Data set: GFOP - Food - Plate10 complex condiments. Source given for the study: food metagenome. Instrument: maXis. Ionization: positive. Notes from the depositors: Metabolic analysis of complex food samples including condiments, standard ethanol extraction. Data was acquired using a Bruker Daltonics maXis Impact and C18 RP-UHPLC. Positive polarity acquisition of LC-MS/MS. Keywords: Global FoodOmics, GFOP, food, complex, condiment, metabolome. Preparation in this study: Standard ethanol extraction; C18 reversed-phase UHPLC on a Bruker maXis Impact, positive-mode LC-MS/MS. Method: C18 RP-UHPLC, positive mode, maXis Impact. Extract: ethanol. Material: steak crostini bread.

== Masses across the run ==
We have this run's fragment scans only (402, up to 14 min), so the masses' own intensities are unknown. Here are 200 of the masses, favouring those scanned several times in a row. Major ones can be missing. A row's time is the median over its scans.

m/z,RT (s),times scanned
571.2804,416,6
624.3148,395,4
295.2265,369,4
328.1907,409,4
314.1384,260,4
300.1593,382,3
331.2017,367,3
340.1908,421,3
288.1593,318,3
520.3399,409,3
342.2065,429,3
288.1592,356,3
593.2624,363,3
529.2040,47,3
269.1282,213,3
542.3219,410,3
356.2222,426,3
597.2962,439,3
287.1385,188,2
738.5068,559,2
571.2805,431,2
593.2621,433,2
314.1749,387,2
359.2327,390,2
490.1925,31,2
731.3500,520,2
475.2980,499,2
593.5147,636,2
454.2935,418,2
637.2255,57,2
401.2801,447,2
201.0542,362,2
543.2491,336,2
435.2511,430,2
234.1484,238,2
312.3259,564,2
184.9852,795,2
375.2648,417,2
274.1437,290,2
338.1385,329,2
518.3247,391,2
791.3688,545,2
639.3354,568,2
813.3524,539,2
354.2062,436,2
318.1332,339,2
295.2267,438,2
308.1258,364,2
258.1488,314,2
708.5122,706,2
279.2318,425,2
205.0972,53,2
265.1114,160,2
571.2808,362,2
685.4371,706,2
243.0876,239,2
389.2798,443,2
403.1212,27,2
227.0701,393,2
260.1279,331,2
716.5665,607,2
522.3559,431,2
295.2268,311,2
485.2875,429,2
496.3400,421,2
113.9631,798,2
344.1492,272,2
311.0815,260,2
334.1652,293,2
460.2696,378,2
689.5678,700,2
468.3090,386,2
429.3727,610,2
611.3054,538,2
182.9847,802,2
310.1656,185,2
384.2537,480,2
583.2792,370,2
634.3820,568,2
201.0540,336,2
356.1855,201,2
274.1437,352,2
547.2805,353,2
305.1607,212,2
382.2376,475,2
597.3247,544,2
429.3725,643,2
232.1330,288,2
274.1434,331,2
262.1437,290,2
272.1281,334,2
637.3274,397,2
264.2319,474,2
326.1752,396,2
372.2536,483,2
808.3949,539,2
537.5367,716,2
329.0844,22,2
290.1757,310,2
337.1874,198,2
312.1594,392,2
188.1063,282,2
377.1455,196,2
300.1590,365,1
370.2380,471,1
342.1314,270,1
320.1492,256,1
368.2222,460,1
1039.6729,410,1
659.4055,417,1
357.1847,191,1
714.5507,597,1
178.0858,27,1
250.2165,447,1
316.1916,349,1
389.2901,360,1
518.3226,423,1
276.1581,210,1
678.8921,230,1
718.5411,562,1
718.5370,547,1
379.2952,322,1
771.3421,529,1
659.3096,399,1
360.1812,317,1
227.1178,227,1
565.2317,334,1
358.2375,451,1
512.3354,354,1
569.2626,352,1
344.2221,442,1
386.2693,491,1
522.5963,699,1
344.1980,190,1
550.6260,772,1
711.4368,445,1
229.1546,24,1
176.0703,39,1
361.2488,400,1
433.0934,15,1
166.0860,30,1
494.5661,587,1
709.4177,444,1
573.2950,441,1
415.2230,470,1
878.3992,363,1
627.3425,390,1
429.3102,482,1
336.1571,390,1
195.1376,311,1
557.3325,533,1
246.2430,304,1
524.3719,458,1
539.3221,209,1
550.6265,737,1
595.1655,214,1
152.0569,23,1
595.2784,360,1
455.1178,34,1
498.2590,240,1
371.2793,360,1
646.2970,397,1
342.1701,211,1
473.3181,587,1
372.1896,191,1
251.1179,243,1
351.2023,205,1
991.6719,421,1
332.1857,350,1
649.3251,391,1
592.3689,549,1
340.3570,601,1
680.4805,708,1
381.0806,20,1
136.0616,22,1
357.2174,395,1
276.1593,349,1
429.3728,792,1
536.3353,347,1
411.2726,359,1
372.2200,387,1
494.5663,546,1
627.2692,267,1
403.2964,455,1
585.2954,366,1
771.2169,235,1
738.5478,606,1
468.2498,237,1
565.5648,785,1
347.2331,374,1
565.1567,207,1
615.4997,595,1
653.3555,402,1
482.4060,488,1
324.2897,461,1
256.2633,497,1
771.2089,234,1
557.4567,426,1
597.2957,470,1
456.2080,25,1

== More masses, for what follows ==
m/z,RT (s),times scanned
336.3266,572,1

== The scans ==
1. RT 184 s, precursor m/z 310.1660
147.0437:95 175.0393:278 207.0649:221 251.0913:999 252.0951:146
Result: Level 2: Sinapine | C16H24NO5 | [M]+ | COc1cc(C=CC(=O)OCC[N+](C)(C)C)cc(OC)c1O.
Peak assignments:
  251.0913 = C13H15O5+ (*CCOC(=O)C=Cc1cc(OC)c(O)c(OC)c1)
  207.0649 = C11H11O4+ (*C(=O)C=Cc1cc(OC)c(O)c(OC)c1)
  147.0437 = C9H7O2+ coumaroyl acylium

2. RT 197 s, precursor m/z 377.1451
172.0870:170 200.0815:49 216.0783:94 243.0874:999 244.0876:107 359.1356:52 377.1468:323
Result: Level 2: Riboflavin | C17H20N4O6 | [M+H]+ | Cc1cc2nc3c(=O)[nH]c(=O)nc-3n(CC(O)C(O)C(O)CO)c2cc1C.
Peak assignments:
  377.1468 = C17H21N4O6+ precursor
  359.1356 = C17H19N4O5+ (loss of H2O)
  243.0874 = C12H11N4O2+ (*n1c2nc(=O)[nH]c(=O)c-2nc2cc(C)c(C)cc21)
  200.0815 = C11H10N3O+
  172.0870 = C10H10N3+

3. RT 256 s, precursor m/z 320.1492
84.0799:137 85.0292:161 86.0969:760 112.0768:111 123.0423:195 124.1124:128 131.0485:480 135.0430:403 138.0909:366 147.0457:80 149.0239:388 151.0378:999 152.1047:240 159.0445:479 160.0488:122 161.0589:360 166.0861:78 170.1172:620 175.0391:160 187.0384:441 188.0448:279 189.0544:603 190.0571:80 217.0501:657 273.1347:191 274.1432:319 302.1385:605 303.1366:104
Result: [M+H]+ of C17H21NO5; best candidate, uncertain: O=C(C=CC(O)C(O)c1ccc2c(c1)OCO2)N1CCCCC1. (p = 0.56).
Candidates for C17H21NO5 [M+H]+, with the chance of each:
  O=C(C=CC(O)C(O)c1ccc2c(c1)OCO2)N1CCCCC1: 56%
  O=C(C(O)C(O)C=Cc1ccc2c(c1)OCO2)N1CCCCC1: 8%
  something else: 36%
Peak assignments:
  302.1385 = C17H20NO4+ (loss of H2O)
  274.1432 = C16H20NO3+ (loss of CH2O2)
  273.1347 = C16H19NO3+•
  189.0544 = C11H9O3+
  187.0384 = C11H7O3+
  175.0391 = C10H7O3+
  170.1172 = C9H16NO2+
  166.0861 = C9H12NO2+
  161.0589 = C10H9O2+
  159.0445 = C10H7O2+
  151.0378 = C8H7O3+
  149.0239 = C8H5O3+
  138.0909 = C8H12NO+
  135.0430 = C8H7O2+
  131.0485 = C9H7O+
  124.1124 = C8H14N+
  86.0969 = C5H12N+
  85.0292 = C4H5O2+
  84.0799 = C5H10N+

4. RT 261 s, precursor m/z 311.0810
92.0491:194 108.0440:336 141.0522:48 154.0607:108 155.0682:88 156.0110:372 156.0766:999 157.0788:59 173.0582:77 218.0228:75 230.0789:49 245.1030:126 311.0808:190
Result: Likely Sulfadimethoxine, COc1cc(NS(=O)(=O)c2ccc(N)cc2)nc(OC)n1 (C12H14N4O4S, [M+H]+). (p = 0.79).
Candidates for C12H14N4O4S [M+H]+, with the chance of each:
  Sulfadimethoxine, COc1cc(NS(=O)(=O)c2ccc(N)cc2)nc(OC)n1: 79%
  sulphamoprine, COc1cc(OC)nc(NS(=O)(=O)c2ccc(N)cc2)n1: 9%
  Sulfadoxine, COc1ncnc(NS(=O)(=O)c2ccc(N)cc2)c1OC: 5%
  something else: 7%
Peak assignments:
  311.0808 = C12H15N4O4S+ precursor
  245.1030 = C12H13N4O2+ (loss of H2O2S)
  218.0228 = C6H8N3O4S+ (*S(=O)(=O)Nc1cc(OC)nc(OC)n1)
  156.0766 = C6H10N3O2+ (*Nc1cc(OC)nc(OC)n1)
  156.0110 = C6H6NO2S+ (*S(=O)(=O)c1ccc(N)cc1)
  154.0607 = C6H8N3O2+ (*Nc1cc(OC)nc(OC)n1)
  108.0440 = C6H6NO+
  92.0491 = C6H6N+ (*c1ccc(N)cc1)

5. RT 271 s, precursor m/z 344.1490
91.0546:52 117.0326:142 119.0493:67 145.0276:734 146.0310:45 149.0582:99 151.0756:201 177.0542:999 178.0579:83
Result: n-feruloyl-3-methoxytyramine, C19H21NO5, [M+H]+, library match (level 2). SMILES COc1cc(C=CC(O)=NCCc2ccc(O)c(OC)c2)ccc1O Regioisomers cannot be ruled out by MS2.
Peak assignments:
  177.0542 = C10H9O3+
  151.0756 = C9H11O2+
  145.0276 = C9H5O2+
  119.0493 = C8H7O+
  117.0326 = C8H5O+

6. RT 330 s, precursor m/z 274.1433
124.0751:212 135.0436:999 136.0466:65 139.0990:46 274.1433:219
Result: Likely Piperamide-C5:1, O=C(C=CCCc1ccc2c(c1)OCO2)N1CCCC1 (C16H19NO3, [M+H]+). (p = 0.71).
Candidates for C16H19NO3 [M+H]+, with the chance of each:
  Piperamide-C5:1, O=C(C=CCCc1ccc2c(c1)OCO2)N1CCCC1: 71%
  something else: 29%
Peak assignments:
  274.1433 = C16H20NO3+ precursor
  135.0436 = C8H7O2+ methylenedioxybenzyl or methoxybenzoyl
  124.0751 = C7H10NO+ (*C=CC(=O)N1CCCC1)

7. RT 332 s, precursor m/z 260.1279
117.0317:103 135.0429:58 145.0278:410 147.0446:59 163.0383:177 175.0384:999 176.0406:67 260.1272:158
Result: [M+H]+ of Ilepcimide (C15H17NO3); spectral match. O=C(C=Cc1ccc2c(c1)OCO2)N1CCCCC1 Stereochemistry is not determined.
Peak assignments:
  260.1272 = C15H18NO3+ precursor
  175.0384 = C10H7O3+ (*C(=O)C=Cc1ccc2c(c1)OCO2)
  163.0383 = C9H7O3+ caffeoyl acylium
  147.0446 = C9H7O2+ coumaroyl acylium
  145.0278 = C9H5O2+
  135.0429 = C8H7O2+

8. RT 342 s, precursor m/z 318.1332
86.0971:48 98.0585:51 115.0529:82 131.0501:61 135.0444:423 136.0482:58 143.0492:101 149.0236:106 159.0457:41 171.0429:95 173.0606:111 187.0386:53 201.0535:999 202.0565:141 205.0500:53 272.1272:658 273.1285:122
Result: Likely CC(C)C(NC(=O)C=CC=Cc1ccc2c(c1)OCO2)C(=O)O (C17H19NO5, [M+H]+). (p = 0.73).
Candidates for C17H19NO5 [M+H]+, with the chance of each:
  CC(C)C(NC(=O)C=CC=Cc1ccc2c(c1)OCO2)C(=O)O: 73%
  something else: 27%
Peak assignments:
  272.1272 = C16H18NO3+ (loss of CH2O2)
  205.0500 = C11H9O4+
  201.0535 = C12H9O3+ (*C(=O)C=CC=Cc1ccc2c(c1)OCO2)
  187.0386 = C11H7O3+
  171.0429 = C11H7O2+
  149.0236 = C8H5O3+
  143.0492 = C10H7O+
  135.0444 = C8H7O2+
  115.0529 = C9H7+
  86.0971 = C5H12N+

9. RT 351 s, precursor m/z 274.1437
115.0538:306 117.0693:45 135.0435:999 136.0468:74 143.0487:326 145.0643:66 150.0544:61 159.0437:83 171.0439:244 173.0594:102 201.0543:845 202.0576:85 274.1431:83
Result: Neutral formula C16H19NO3 ([M+H]+); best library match Piperlonguminine, SMILES CC(C)CNC(=O)C=CC=Cc1ccc2c(c1)OCO2.
Peak assignments:
  274.1431 = C16H20NO3+ precursor
  201.0543 = C12H9O3+ (*C(=O)C=CC=Cc1ccc2c(c1)OCO2)
  173.0594 = C11H9O2+ (*C=CC=Cc1ccc2c(c1)OCO2)
  171.0439 = C11H7O2+
  159.0437 = C10H7O2+
  150.0544 = C8H8NO2+
  145.0643 = C10H9O+
  143.0487 = C10H7O+
  135.0435 = C8H7O2+
  117.0693 = C9H9+
  115.0538 = C9H7+

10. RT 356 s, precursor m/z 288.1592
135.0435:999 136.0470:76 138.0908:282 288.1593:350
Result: C17H21NO3, seen as [M+H]+. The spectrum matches Piperanine, O=C(C=CCCc1ccc2c(c1)OCO2)N1CCCCC1 (MSI level 2).
Peak assignments:
  288.1593 = C17H22NO3+ precursor
  138.0908 = C8H12NO+ (*C=CC(=O)N1CCCCC1)
  135.0435 = C8H7O2+ methylenedioxybenzyl or methoxybenzoyl

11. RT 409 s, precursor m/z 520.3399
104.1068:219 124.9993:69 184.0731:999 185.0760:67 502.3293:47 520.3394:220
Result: [M+H]+ of LPC 18:2, C26H50NO7P (rule-based lipid annotation). Double-bond position and branching are not determined.
Peak assignments:
  520.3394 = C26H51NO7P+ precursor
  502.3293 = C26H49NO6P+ (loss of H2O)
  184.0731 = C5H15NO4P+
  124.9993 = C2H6O4P+
  104.1068 = C5H14NO+

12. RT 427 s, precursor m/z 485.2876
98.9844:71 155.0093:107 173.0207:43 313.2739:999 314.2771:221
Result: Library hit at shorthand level: LPG 16:0 | C22H45O9P | [M+H]+. Branching and the place of the chain on the backbone are not determined.
Peak assignments:
  313.2739 = C19H37O3+
  173.0207 = C3H10O6P+
  155.0093 = C3H8O5P+

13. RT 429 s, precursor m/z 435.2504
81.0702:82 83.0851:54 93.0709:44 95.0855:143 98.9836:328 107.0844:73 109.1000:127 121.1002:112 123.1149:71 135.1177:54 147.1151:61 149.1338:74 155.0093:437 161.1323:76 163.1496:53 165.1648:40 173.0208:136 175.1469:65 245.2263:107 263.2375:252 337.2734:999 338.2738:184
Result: Tentatively the lipid LPA 18:2 (C21H39O7P, [M+H]+). (p = 0.58).
Peak assignments:
  337.2734 = C21H37O3+ (loss of H3PO4)
  263.2375 = C18H31O+
  245.2263 = C18H29+
  175.1469 = C13H19+
  173.0208 = C3H10O6P+
  161.1323 = C12H17+
  155.0093 = C3H8O5P+
  121.1002 = C9H13+
  109.1000 = C8H13+
  107.0844 = C8H11+
  98.9836 = H4O4P+
  95.0855 = C7H11+
  83.0851 = C6H11+
  81.0702 = C6H9+

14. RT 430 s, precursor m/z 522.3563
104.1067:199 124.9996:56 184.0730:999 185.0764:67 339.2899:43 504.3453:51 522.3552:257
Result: [M+H]+ of LPC 18:1, C26H52NO7P (rule-based lipid annotation). Double-bond position and branching are not determined.
Peak assignments:
  522.3552 = C26H53NO7P+ precursor
  504.3453 = C26H51NO6P+ (loss of H2O)
  339.2899 = C21H39O3+
  184.0730 = C5H15NO4P+
  124.9996 = C2H6O4P+
  104.1067 = C5H14NO+

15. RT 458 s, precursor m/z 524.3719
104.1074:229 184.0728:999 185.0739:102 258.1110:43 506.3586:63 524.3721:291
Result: Fragments are those of a lysophosphatidylcholine. Mass fits LPC 18:0, C26H54NO7P, as [M+H]+.
Peak assignments:
  524.3721 = C26H55NO7P+ precursor
  506.3586 = C26H53NO6P+ (loss of H2O)
  184.0728 = C5H15NO4P+
  104.1074 = C5H14NO+

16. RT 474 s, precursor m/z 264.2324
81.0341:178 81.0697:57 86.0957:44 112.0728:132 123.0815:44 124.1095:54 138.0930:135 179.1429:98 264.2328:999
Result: Tentatively the lipid FA 12:2 amide of piperidine (C17H29NO, [M+H]+). This scan alone may not settle the call. (p = 0.69).
Peak assignments:
  264.2328 = C17H30NO+ precursor
  179.1429 = C12H19O+ (loss of C5H11N)
  86.0957 = C5H12N+
  81.0697 = C6H9+
  81.0341 = C5H5O+

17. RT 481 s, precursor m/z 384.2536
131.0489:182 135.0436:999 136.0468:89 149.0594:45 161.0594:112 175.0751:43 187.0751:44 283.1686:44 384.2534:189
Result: Neutral formula C24H33NO3 ([M+H]+); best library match guineensine, SMILES CC(C)CNC(=O)C=CC=CCCCCCCC=Cc1ccc2c(c1)OCO2. Chain, branch and double-bond positions are not determined.
Peak assignments:
  384.2534 = C24H34NO3+ precursor
  283.1686 = C19H23O2+
  187.0751 = C12H11O2+
  175.0751 = C11H11O2+
  161.0594 = C10H9O2+
  149.0594 = C9H9O2+
  135.0436 = C8H7O2+
  131.0489 = C9H7O+

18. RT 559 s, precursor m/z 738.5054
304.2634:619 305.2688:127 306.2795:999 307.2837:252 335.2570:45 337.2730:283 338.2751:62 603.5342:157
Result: [M+H]+ of C41H72NO8P; a weak lead is CCC=CCC=CCC=CCCCCCCCC(=O)OCC(O)COP(=O)(O)OCCNC(=O)CCCCCCCC=CCC=CCCCCC or something close to it. (p = 0.51). Class: Glycerophospholipids.
Peak assignments:
  603.5342 = C39H71O4+
  337.2730 = C21H37O3+
  335.2570 = C21H35O3+
  306.2795 = C20H36NO+
  304.2634 = C20H34NO+

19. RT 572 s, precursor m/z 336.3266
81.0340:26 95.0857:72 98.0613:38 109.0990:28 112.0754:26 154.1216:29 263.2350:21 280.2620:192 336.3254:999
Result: Probably FA 18:2 amide of isobutylamine, C22H41NO, as [M+H]+. (p = 0.82).
Peak assignments:
  336.3254 = C22H42NO+ precursor
  280.2620 = C18H34NO+ (loss of C4H8)
  154.1216 = C9H16NO+
  112.0754 = C6H10NO+
  95.0857 = C7H11+
  81.0340 = C5H5O+

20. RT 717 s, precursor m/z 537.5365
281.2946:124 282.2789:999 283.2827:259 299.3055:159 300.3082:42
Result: [M+H]+ of C34H68N2O2; a weak lead is N-[2-(hexadecanoylamino)ethyl]hexadecanamide, CCCCCCCCCCCCCCCC(=O)NCCNC(=O)CCCCCCCCCCCCCCC or something close to it. (p = 0.68).
Peak assignments:
  299.3055 = C18H39N2O+
  282.2789 = C18H36NO+
  281.2946 = C18H37N2+

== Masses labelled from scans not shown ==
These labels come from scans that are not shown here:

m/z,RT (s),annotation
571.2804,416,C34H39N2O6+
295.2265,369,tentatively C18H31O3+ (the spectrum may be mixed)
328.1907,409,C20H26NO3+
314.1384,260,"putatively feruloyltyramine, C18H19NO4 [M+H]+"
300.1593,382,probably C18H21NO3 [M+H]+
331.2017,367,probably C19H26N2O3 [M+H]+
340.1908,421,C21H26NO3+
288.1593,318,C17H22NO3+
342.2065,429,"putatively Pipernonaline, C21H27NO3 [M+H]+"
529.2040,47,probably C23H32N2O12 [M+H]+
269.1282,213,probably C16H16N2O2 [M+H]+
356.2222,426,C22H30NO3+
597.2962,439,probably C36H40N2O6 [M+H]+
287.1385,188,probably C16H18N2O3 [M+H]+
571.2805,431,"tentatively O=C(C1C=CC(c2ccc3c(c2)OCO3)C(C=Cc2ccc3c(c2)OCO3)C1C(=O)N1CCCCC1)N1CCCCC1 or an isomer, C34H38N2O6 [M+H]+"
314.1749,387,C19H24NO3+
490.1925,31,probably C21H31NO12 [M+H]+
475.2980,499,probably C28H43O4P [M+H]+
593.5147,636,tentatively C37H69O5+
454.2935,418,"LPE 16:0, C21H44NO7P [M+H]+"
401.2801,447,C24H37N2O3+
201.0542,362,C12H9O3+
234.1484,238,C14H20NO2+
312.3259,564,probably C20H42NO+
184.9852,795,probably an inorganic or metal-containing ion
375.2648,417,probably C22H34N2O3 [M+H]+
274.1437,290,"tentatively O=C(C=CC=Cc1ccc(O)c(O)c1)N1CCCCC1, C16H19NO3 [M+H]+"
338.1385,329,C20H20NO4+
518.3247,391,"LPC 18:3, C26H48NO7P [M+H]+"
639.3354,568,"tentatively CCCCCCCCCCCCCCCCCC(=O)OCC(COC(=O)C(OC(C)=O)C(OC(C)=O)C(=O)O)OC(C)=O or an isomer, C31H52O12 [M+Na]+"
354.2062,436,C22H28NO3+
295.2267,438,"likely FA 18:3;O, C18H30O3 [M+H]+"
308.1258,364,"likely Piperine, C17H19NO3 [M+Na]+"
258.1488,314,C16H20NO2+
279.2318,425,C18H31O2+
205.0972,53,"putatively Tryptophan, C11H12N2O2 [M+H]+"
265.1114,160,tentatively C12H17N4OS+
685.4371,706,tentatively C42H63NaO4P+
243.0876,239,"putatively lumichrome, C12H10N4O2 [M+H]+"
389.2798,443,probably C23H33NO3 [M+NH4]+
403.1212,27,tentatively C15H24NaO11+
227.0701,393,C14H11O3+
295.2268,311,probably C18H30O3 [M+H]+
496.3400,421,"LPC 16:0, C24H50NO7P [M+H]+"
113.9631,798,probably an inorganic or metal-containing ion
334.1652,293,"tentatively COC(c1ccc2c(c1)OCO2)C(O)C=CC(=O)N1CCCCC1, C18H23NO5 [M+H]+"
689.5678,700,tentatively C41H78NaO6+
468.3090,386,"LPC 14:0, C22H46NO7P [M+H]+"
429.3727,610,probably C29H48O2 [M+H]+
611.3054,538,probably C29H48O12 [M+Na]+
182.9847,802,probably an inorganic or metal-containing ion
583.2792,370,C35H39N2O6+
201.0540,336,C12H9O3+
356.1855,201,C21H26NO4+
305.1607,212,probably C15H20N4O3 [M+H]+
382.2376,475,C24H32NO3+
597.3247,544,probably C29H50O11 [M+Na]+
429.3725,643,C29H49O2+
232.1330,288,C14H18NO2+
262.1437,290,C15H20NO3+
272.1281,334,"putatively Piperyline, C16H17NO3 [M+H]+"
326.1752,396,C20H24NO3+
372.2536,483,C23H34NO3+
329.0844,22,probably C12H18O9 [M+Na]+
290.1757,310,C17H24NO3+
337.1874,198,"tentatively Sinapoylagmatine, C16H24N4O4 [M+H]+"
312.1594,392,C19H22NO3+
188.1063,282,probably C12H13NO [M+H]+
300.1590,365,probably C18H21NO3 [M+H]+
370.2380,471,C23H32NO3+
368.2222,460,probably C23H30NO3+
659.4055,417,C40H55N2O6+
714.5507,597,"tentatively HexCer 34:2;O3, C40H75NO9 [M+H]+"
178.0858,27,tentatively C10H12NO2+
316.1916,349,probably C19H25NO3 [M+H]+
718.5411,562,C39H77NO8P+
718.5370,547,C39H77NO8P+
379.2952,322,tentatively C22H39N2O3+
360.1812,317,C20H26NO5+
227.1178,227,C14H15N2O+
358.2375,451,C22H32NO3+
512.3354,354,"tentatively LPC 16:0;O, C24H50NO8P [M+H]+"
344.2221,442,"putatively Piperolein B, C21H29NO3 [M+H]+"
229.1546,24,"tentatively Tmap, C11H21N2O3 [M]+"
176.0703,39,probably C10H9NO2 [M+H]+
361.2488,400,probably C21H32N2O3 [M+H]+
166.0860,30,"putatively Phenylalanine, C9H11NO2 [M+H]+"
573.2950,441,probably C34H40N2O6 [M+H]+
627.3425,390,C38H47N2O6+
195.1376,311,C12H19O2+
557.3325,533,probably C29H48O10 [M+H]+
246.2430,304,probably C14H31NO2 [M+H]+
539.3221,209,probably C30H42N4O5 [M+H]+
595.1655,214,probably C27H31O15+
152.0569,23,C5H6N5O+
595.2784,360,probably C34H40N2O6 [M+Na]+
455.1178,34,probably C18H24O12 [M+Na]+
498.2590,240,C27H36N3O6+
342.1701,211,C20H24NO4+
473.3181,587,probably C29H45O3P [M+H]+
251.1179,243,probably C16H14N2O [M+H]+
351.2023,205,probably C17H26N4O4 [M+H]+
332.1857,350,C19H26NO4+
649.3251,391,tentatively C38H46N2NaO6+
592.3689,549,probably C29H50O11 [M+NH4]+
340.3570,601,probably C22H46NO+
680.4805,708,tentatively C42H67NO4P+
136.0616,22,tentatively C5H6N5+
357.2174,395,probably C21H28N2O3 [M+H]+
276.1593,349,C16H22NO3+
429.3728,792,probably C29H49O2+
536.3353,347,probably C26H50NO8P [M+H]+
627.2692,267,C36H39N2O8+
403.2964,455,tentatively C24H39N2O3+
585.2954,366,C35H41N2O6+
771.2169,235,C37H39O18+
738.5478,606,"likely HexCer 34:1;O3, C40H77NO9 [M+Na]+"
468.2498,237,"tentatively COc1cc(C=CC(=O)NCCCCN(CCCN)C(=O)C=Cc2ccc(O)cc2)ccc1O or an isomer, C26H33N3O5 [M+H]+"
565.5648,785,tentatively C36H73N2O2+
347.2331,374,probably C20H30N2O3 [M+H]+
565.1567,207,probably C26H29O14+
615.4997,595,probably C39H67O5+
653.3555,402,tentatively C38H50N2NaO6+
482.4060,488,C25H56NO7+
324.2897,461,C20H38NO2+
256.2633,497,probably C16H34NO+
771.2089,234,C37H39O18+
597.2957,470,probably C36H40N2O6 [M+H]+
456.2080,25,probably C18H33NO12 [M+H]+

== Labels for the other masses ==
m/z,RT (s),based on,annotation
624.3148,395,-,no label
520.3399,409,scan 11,"LPC 18:2, C26H50NO7P [M+H]+"
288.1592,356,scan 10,"putatively Piperanine, C17H21NO3 [M+H]+"
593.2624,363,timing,probably [2M+Na]+ of the molecule that gives 308.1258 (likely Piperine)
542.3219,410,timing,probably [M+Na]+ of the molecule that gives 520.3399 (LPC 18:2)
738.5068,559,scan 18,"tentatively CCC=CCC=CCC=CCCCCCCCC(=O)OCC(O)COP(=O)(O)OCCNC(=O)CCCCCCCC=CCC=CCCCCC or an isomer, C41H72NO8P [M+H]+"
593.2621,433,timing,probably [M+Na]+ of the molecule that gives 571.2805 (C34H38N2O6)
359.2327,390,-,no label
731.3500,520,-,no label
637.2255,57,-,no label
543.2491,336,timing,probably [2M+H]+ of the molecule that gives 272.1281 (putatively Piperyline)
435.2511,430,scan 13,"tentatively LPA 18:2, C21H39O7P [M+H]+"
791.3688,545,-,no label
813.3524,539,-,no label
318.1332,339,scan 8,"likely CC(C)C(NC(=O)C=CC=Cc1ccc2c(c1)OCO2)C(=O)O, C17H19NO5 [M+H]+"
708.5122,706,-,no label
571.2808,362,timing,probably [2M+H]+ of the molecule that gives 308.1258 (likely Piperine)
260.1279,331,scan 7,"putatively Ilepcimide, C15H17NO3 [M+H]+"
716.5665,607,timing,probably [M+H]+ of the molecule that gives 738.5478 (likely HexCer 34:1;O3)
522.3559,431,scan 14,"LPC 18:1, C26H52NO7P [M+H]+"
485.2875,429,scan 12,"putatively LPG 16:0, C22H45O9P [M+H]+"
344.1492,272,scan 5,"putatively n-feruloyl-3-methoxytyramine, C19H21NO5 [M+H]+"
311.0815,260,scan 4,"likely Sulfadimethoxine, C12H14N4O4S [M+H]+, often an added standard"
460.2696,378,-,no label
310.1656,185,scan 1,"putatively Sinapine, C16H24NO5 [M]+"
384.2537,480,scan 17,"putatively guineensine or an isomer, C24H33NO3 [M+H]+"
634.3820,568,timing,probably [M+NH4]+ of the molecule that gives 639.3354 (C31H52O12)
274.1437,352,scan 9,"putatively Piperlonguminine, C16H19NO3 [M+H]+"
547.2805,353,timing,probably [2M+H]+ of the molecule that gives 274.1437 (putatively Piperlonguminine)
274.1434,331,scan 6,"likely Piperamide-C5:1, C16H19NO3 [M+H]+"
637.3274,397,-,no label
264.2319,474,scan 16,"tentatively FA 12:2 amide of piperidine, C17H29NO [M+H]+"
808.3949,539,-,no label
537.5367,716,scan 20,"tentatively N-[2-(hexadecanoylamino)ethyl]hexadecanamide or an isomer, C34H68N2O2 [M+H]+, usually a lab contaminant"
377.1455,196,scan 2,"putatively Riboflavin, C17H20N4O6 [M+H]+"
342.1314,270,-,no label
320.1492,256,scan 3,"tentatively O=C(C=CC(O)C(O)c1ccc2c(c1)OCO2)N1CCCCC1, C17H21NO5 [M+H]+"
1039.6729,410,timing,probably [2M+H]+ of the molecule that gives 520.3399 (LPC 18:2)
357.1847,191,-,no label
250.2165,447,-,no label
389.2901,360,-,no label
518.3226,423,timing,probably [M+Na]+ of the molecule that gives 496.3400 (LPC 16:0)
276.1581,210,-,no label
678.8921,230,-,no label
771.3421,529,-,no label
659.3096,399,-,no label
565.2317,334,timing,probably [2M+Na]+ of the molecule that gives 272.1281 (putatively Piperyline)
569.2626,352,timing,probably [2M+Na]+ of the molecule that gives 274.1437 (putatively Piperlonguminine)
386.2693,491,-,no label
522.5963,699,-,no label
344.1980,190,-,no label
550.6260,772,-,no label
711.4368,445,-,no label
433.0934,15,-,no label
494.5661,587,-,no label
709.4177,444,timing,probably [2M+Na]+ of the molecule that gives 344.2221 (putatively Piperolein B)
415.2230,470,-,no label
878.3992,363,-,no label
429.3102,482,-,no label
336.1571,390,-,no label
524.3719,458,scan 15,"LPC 18:0, C26H54NO7P [M+H]+"
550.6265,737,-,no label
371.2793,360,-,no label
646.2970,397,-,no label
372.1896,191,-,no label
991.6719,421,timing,probably [2M+H]+ of the molecule that gives 496.3400 (LPC 16:0)
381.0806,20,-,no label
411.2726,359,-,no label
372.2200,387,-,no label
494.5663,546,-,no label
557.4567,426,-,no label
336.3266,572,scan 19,"likely FA 18:2 amide of isobutylamine, C22H41NO [M+H]+"

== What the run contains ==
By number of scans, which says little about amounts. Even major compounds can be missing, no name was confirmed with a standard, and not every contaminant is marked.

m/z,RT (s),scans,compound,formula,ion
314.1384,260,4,putatively feruloyltyramine,C18H19NO4,[M+H]+
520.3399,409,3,LPC 18:2,C26H50NO7P,[M+H]+
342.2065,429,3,putatively Pipernonaline,C21H27NO3,[M+H]+
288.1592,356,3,putatively Piperanine,C17H21NO3,[M+H]+
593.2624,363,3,likely Piperine,C17H19NO3,probably [2M+Na]+
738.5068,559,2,tentatively CCC=CCC=CCC=CCCCCCCCC(=O)OCC(O)COP(=O)(O)OCCNC(=O)CCCCCCCC=CCC=CCCCCC or an isomer,C41H72NO8P,[M+H]+
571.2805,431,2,tentatively O=C(C1C=CC(c2ccc3c(c2)OCO3)C(C=Cc2ccc3c(c2)OCO3)C1C(=O)N1CCCCC1)N1CCCCC1 or an isomer,C34H38N2O6,[M+H]+
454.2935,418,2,LPE 16:0,C21H44NO7P,[M+H]+
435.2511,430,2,tentatively LPA 18:2,C21H39O7P,[M+H]+
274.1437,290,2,tentatively O=C(C=CC=Cc1ccc(O)c(O)c1)N1CCCCC1,C16H19NO3,[M+H]+
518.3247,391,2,LPC 18:3,C26H48NO7P,[M+H]+
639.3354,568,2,tentatively CCCCCCCCCCCCCCCCCC(=O)OCC(COC(=O)C(OC(C)=O)C(OC(C)=O)C(=O)O)OC(C)=O or an isomer,C31H52O12,[M+Na]+
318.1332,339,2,likely CC(C)C(NC(=O)C=CC=Cc1ccc2c(c1)OCO2)C(=O)O,C17H19NO5,[M+H]+
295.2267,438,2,likely FA 18:3;O,C18H30O3,[M+H]+
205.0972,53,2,putatively Tryptophan,C11H12N2O2,[M+H]+
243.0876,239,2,putatively lumichrome,C12H10N4O2,[M+H]+
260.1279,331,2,putatively Ilepcimide,C15H17NO3,[M+H]+
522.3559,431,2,LPC 18:1,C26H52NO7P,[M+H]+
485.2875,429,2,putatively LPG 16:0,C22H45O9P,[M+H]+
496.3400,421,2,LPC 16:0,C24H50NO7P,[M+H]+
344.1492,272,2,putatively n-feruloyl-3-methoxytyramine,C19H21NO5,[M+H]+
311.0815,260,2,"likely Sulfadimethoxine, often an added standard",C12H14N4O4S,[M+H]+
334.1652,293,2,tentatively COC(c1ccc2c(c1)OCO2)C(O)C=CC(=O)N1CCCCC1,C18H23NO5,[M+H]+
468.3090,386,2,LPC 14:0,C22H46NO7P,[M+H]+
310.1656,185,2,putatively Sinapine,C16H24NO5,[M]+
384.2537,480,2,putatively guineensine or an isomer,C24H33NO3,[M+H]+
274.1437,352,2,putatively Piperlonguminine,C16H19NO3,[M+H]+
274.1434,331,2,likely Piperamide-C5:1,C16H19NO3,[M+H]+
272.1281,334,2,putatively Piperyline,C16H17NO3,[M+H]+
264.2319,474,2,tentatively FA 12:2 amide of piperidine,C17H29NO,[M+H]+
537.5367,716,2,"tentatively N-[2-(hexadecanoylamino)ethyl]hexadecanamide or an isomer, usually a lab contaminant",C34H68N2O2,[M+H]+
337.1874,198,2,tentatively Sinapoylagmatine,C16H24N4O4,[M+H]+
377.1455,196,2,putatively Riboflavin,C17H20N4O6,[M+H]+
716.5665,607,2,likely HexCer 34:1;O3,C40H77NO9,probably [M+H]+
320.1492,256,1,tentatively O=C(C=CC(O)C(O)c1ccc2c(c1)OCO2)N1CCCCC1,C17H21NO5,[M+H]+
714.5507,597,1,tentatively HexCer 34:2;O3,C40H75NO9,[M+H]+
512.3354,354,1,tentatively LPC 16:0;O,C24H50NO8P,[M+H]+
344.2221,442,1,putatively Piperolein B,C21H29NO3,[M+H]+
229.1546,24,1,tentatively Tmap,C11H21N2O3,[M]+
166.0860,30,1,putatively Phenylalanine,C9H11NO2,[M+H]+
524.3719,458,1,LPC 18:0,C26H54NO7P,[M+H]+
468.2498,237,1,tentatively COc1cc(C=CC(=O)NCCCCN(CCCN)C(=O)C=Cc2ccc(O)cc2)ccc1O or an isomer,C26H33N3O5,[M+H]+
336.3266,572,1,likely FA 18:2 amide of isobutylamine,C22H41NO,[M+H]+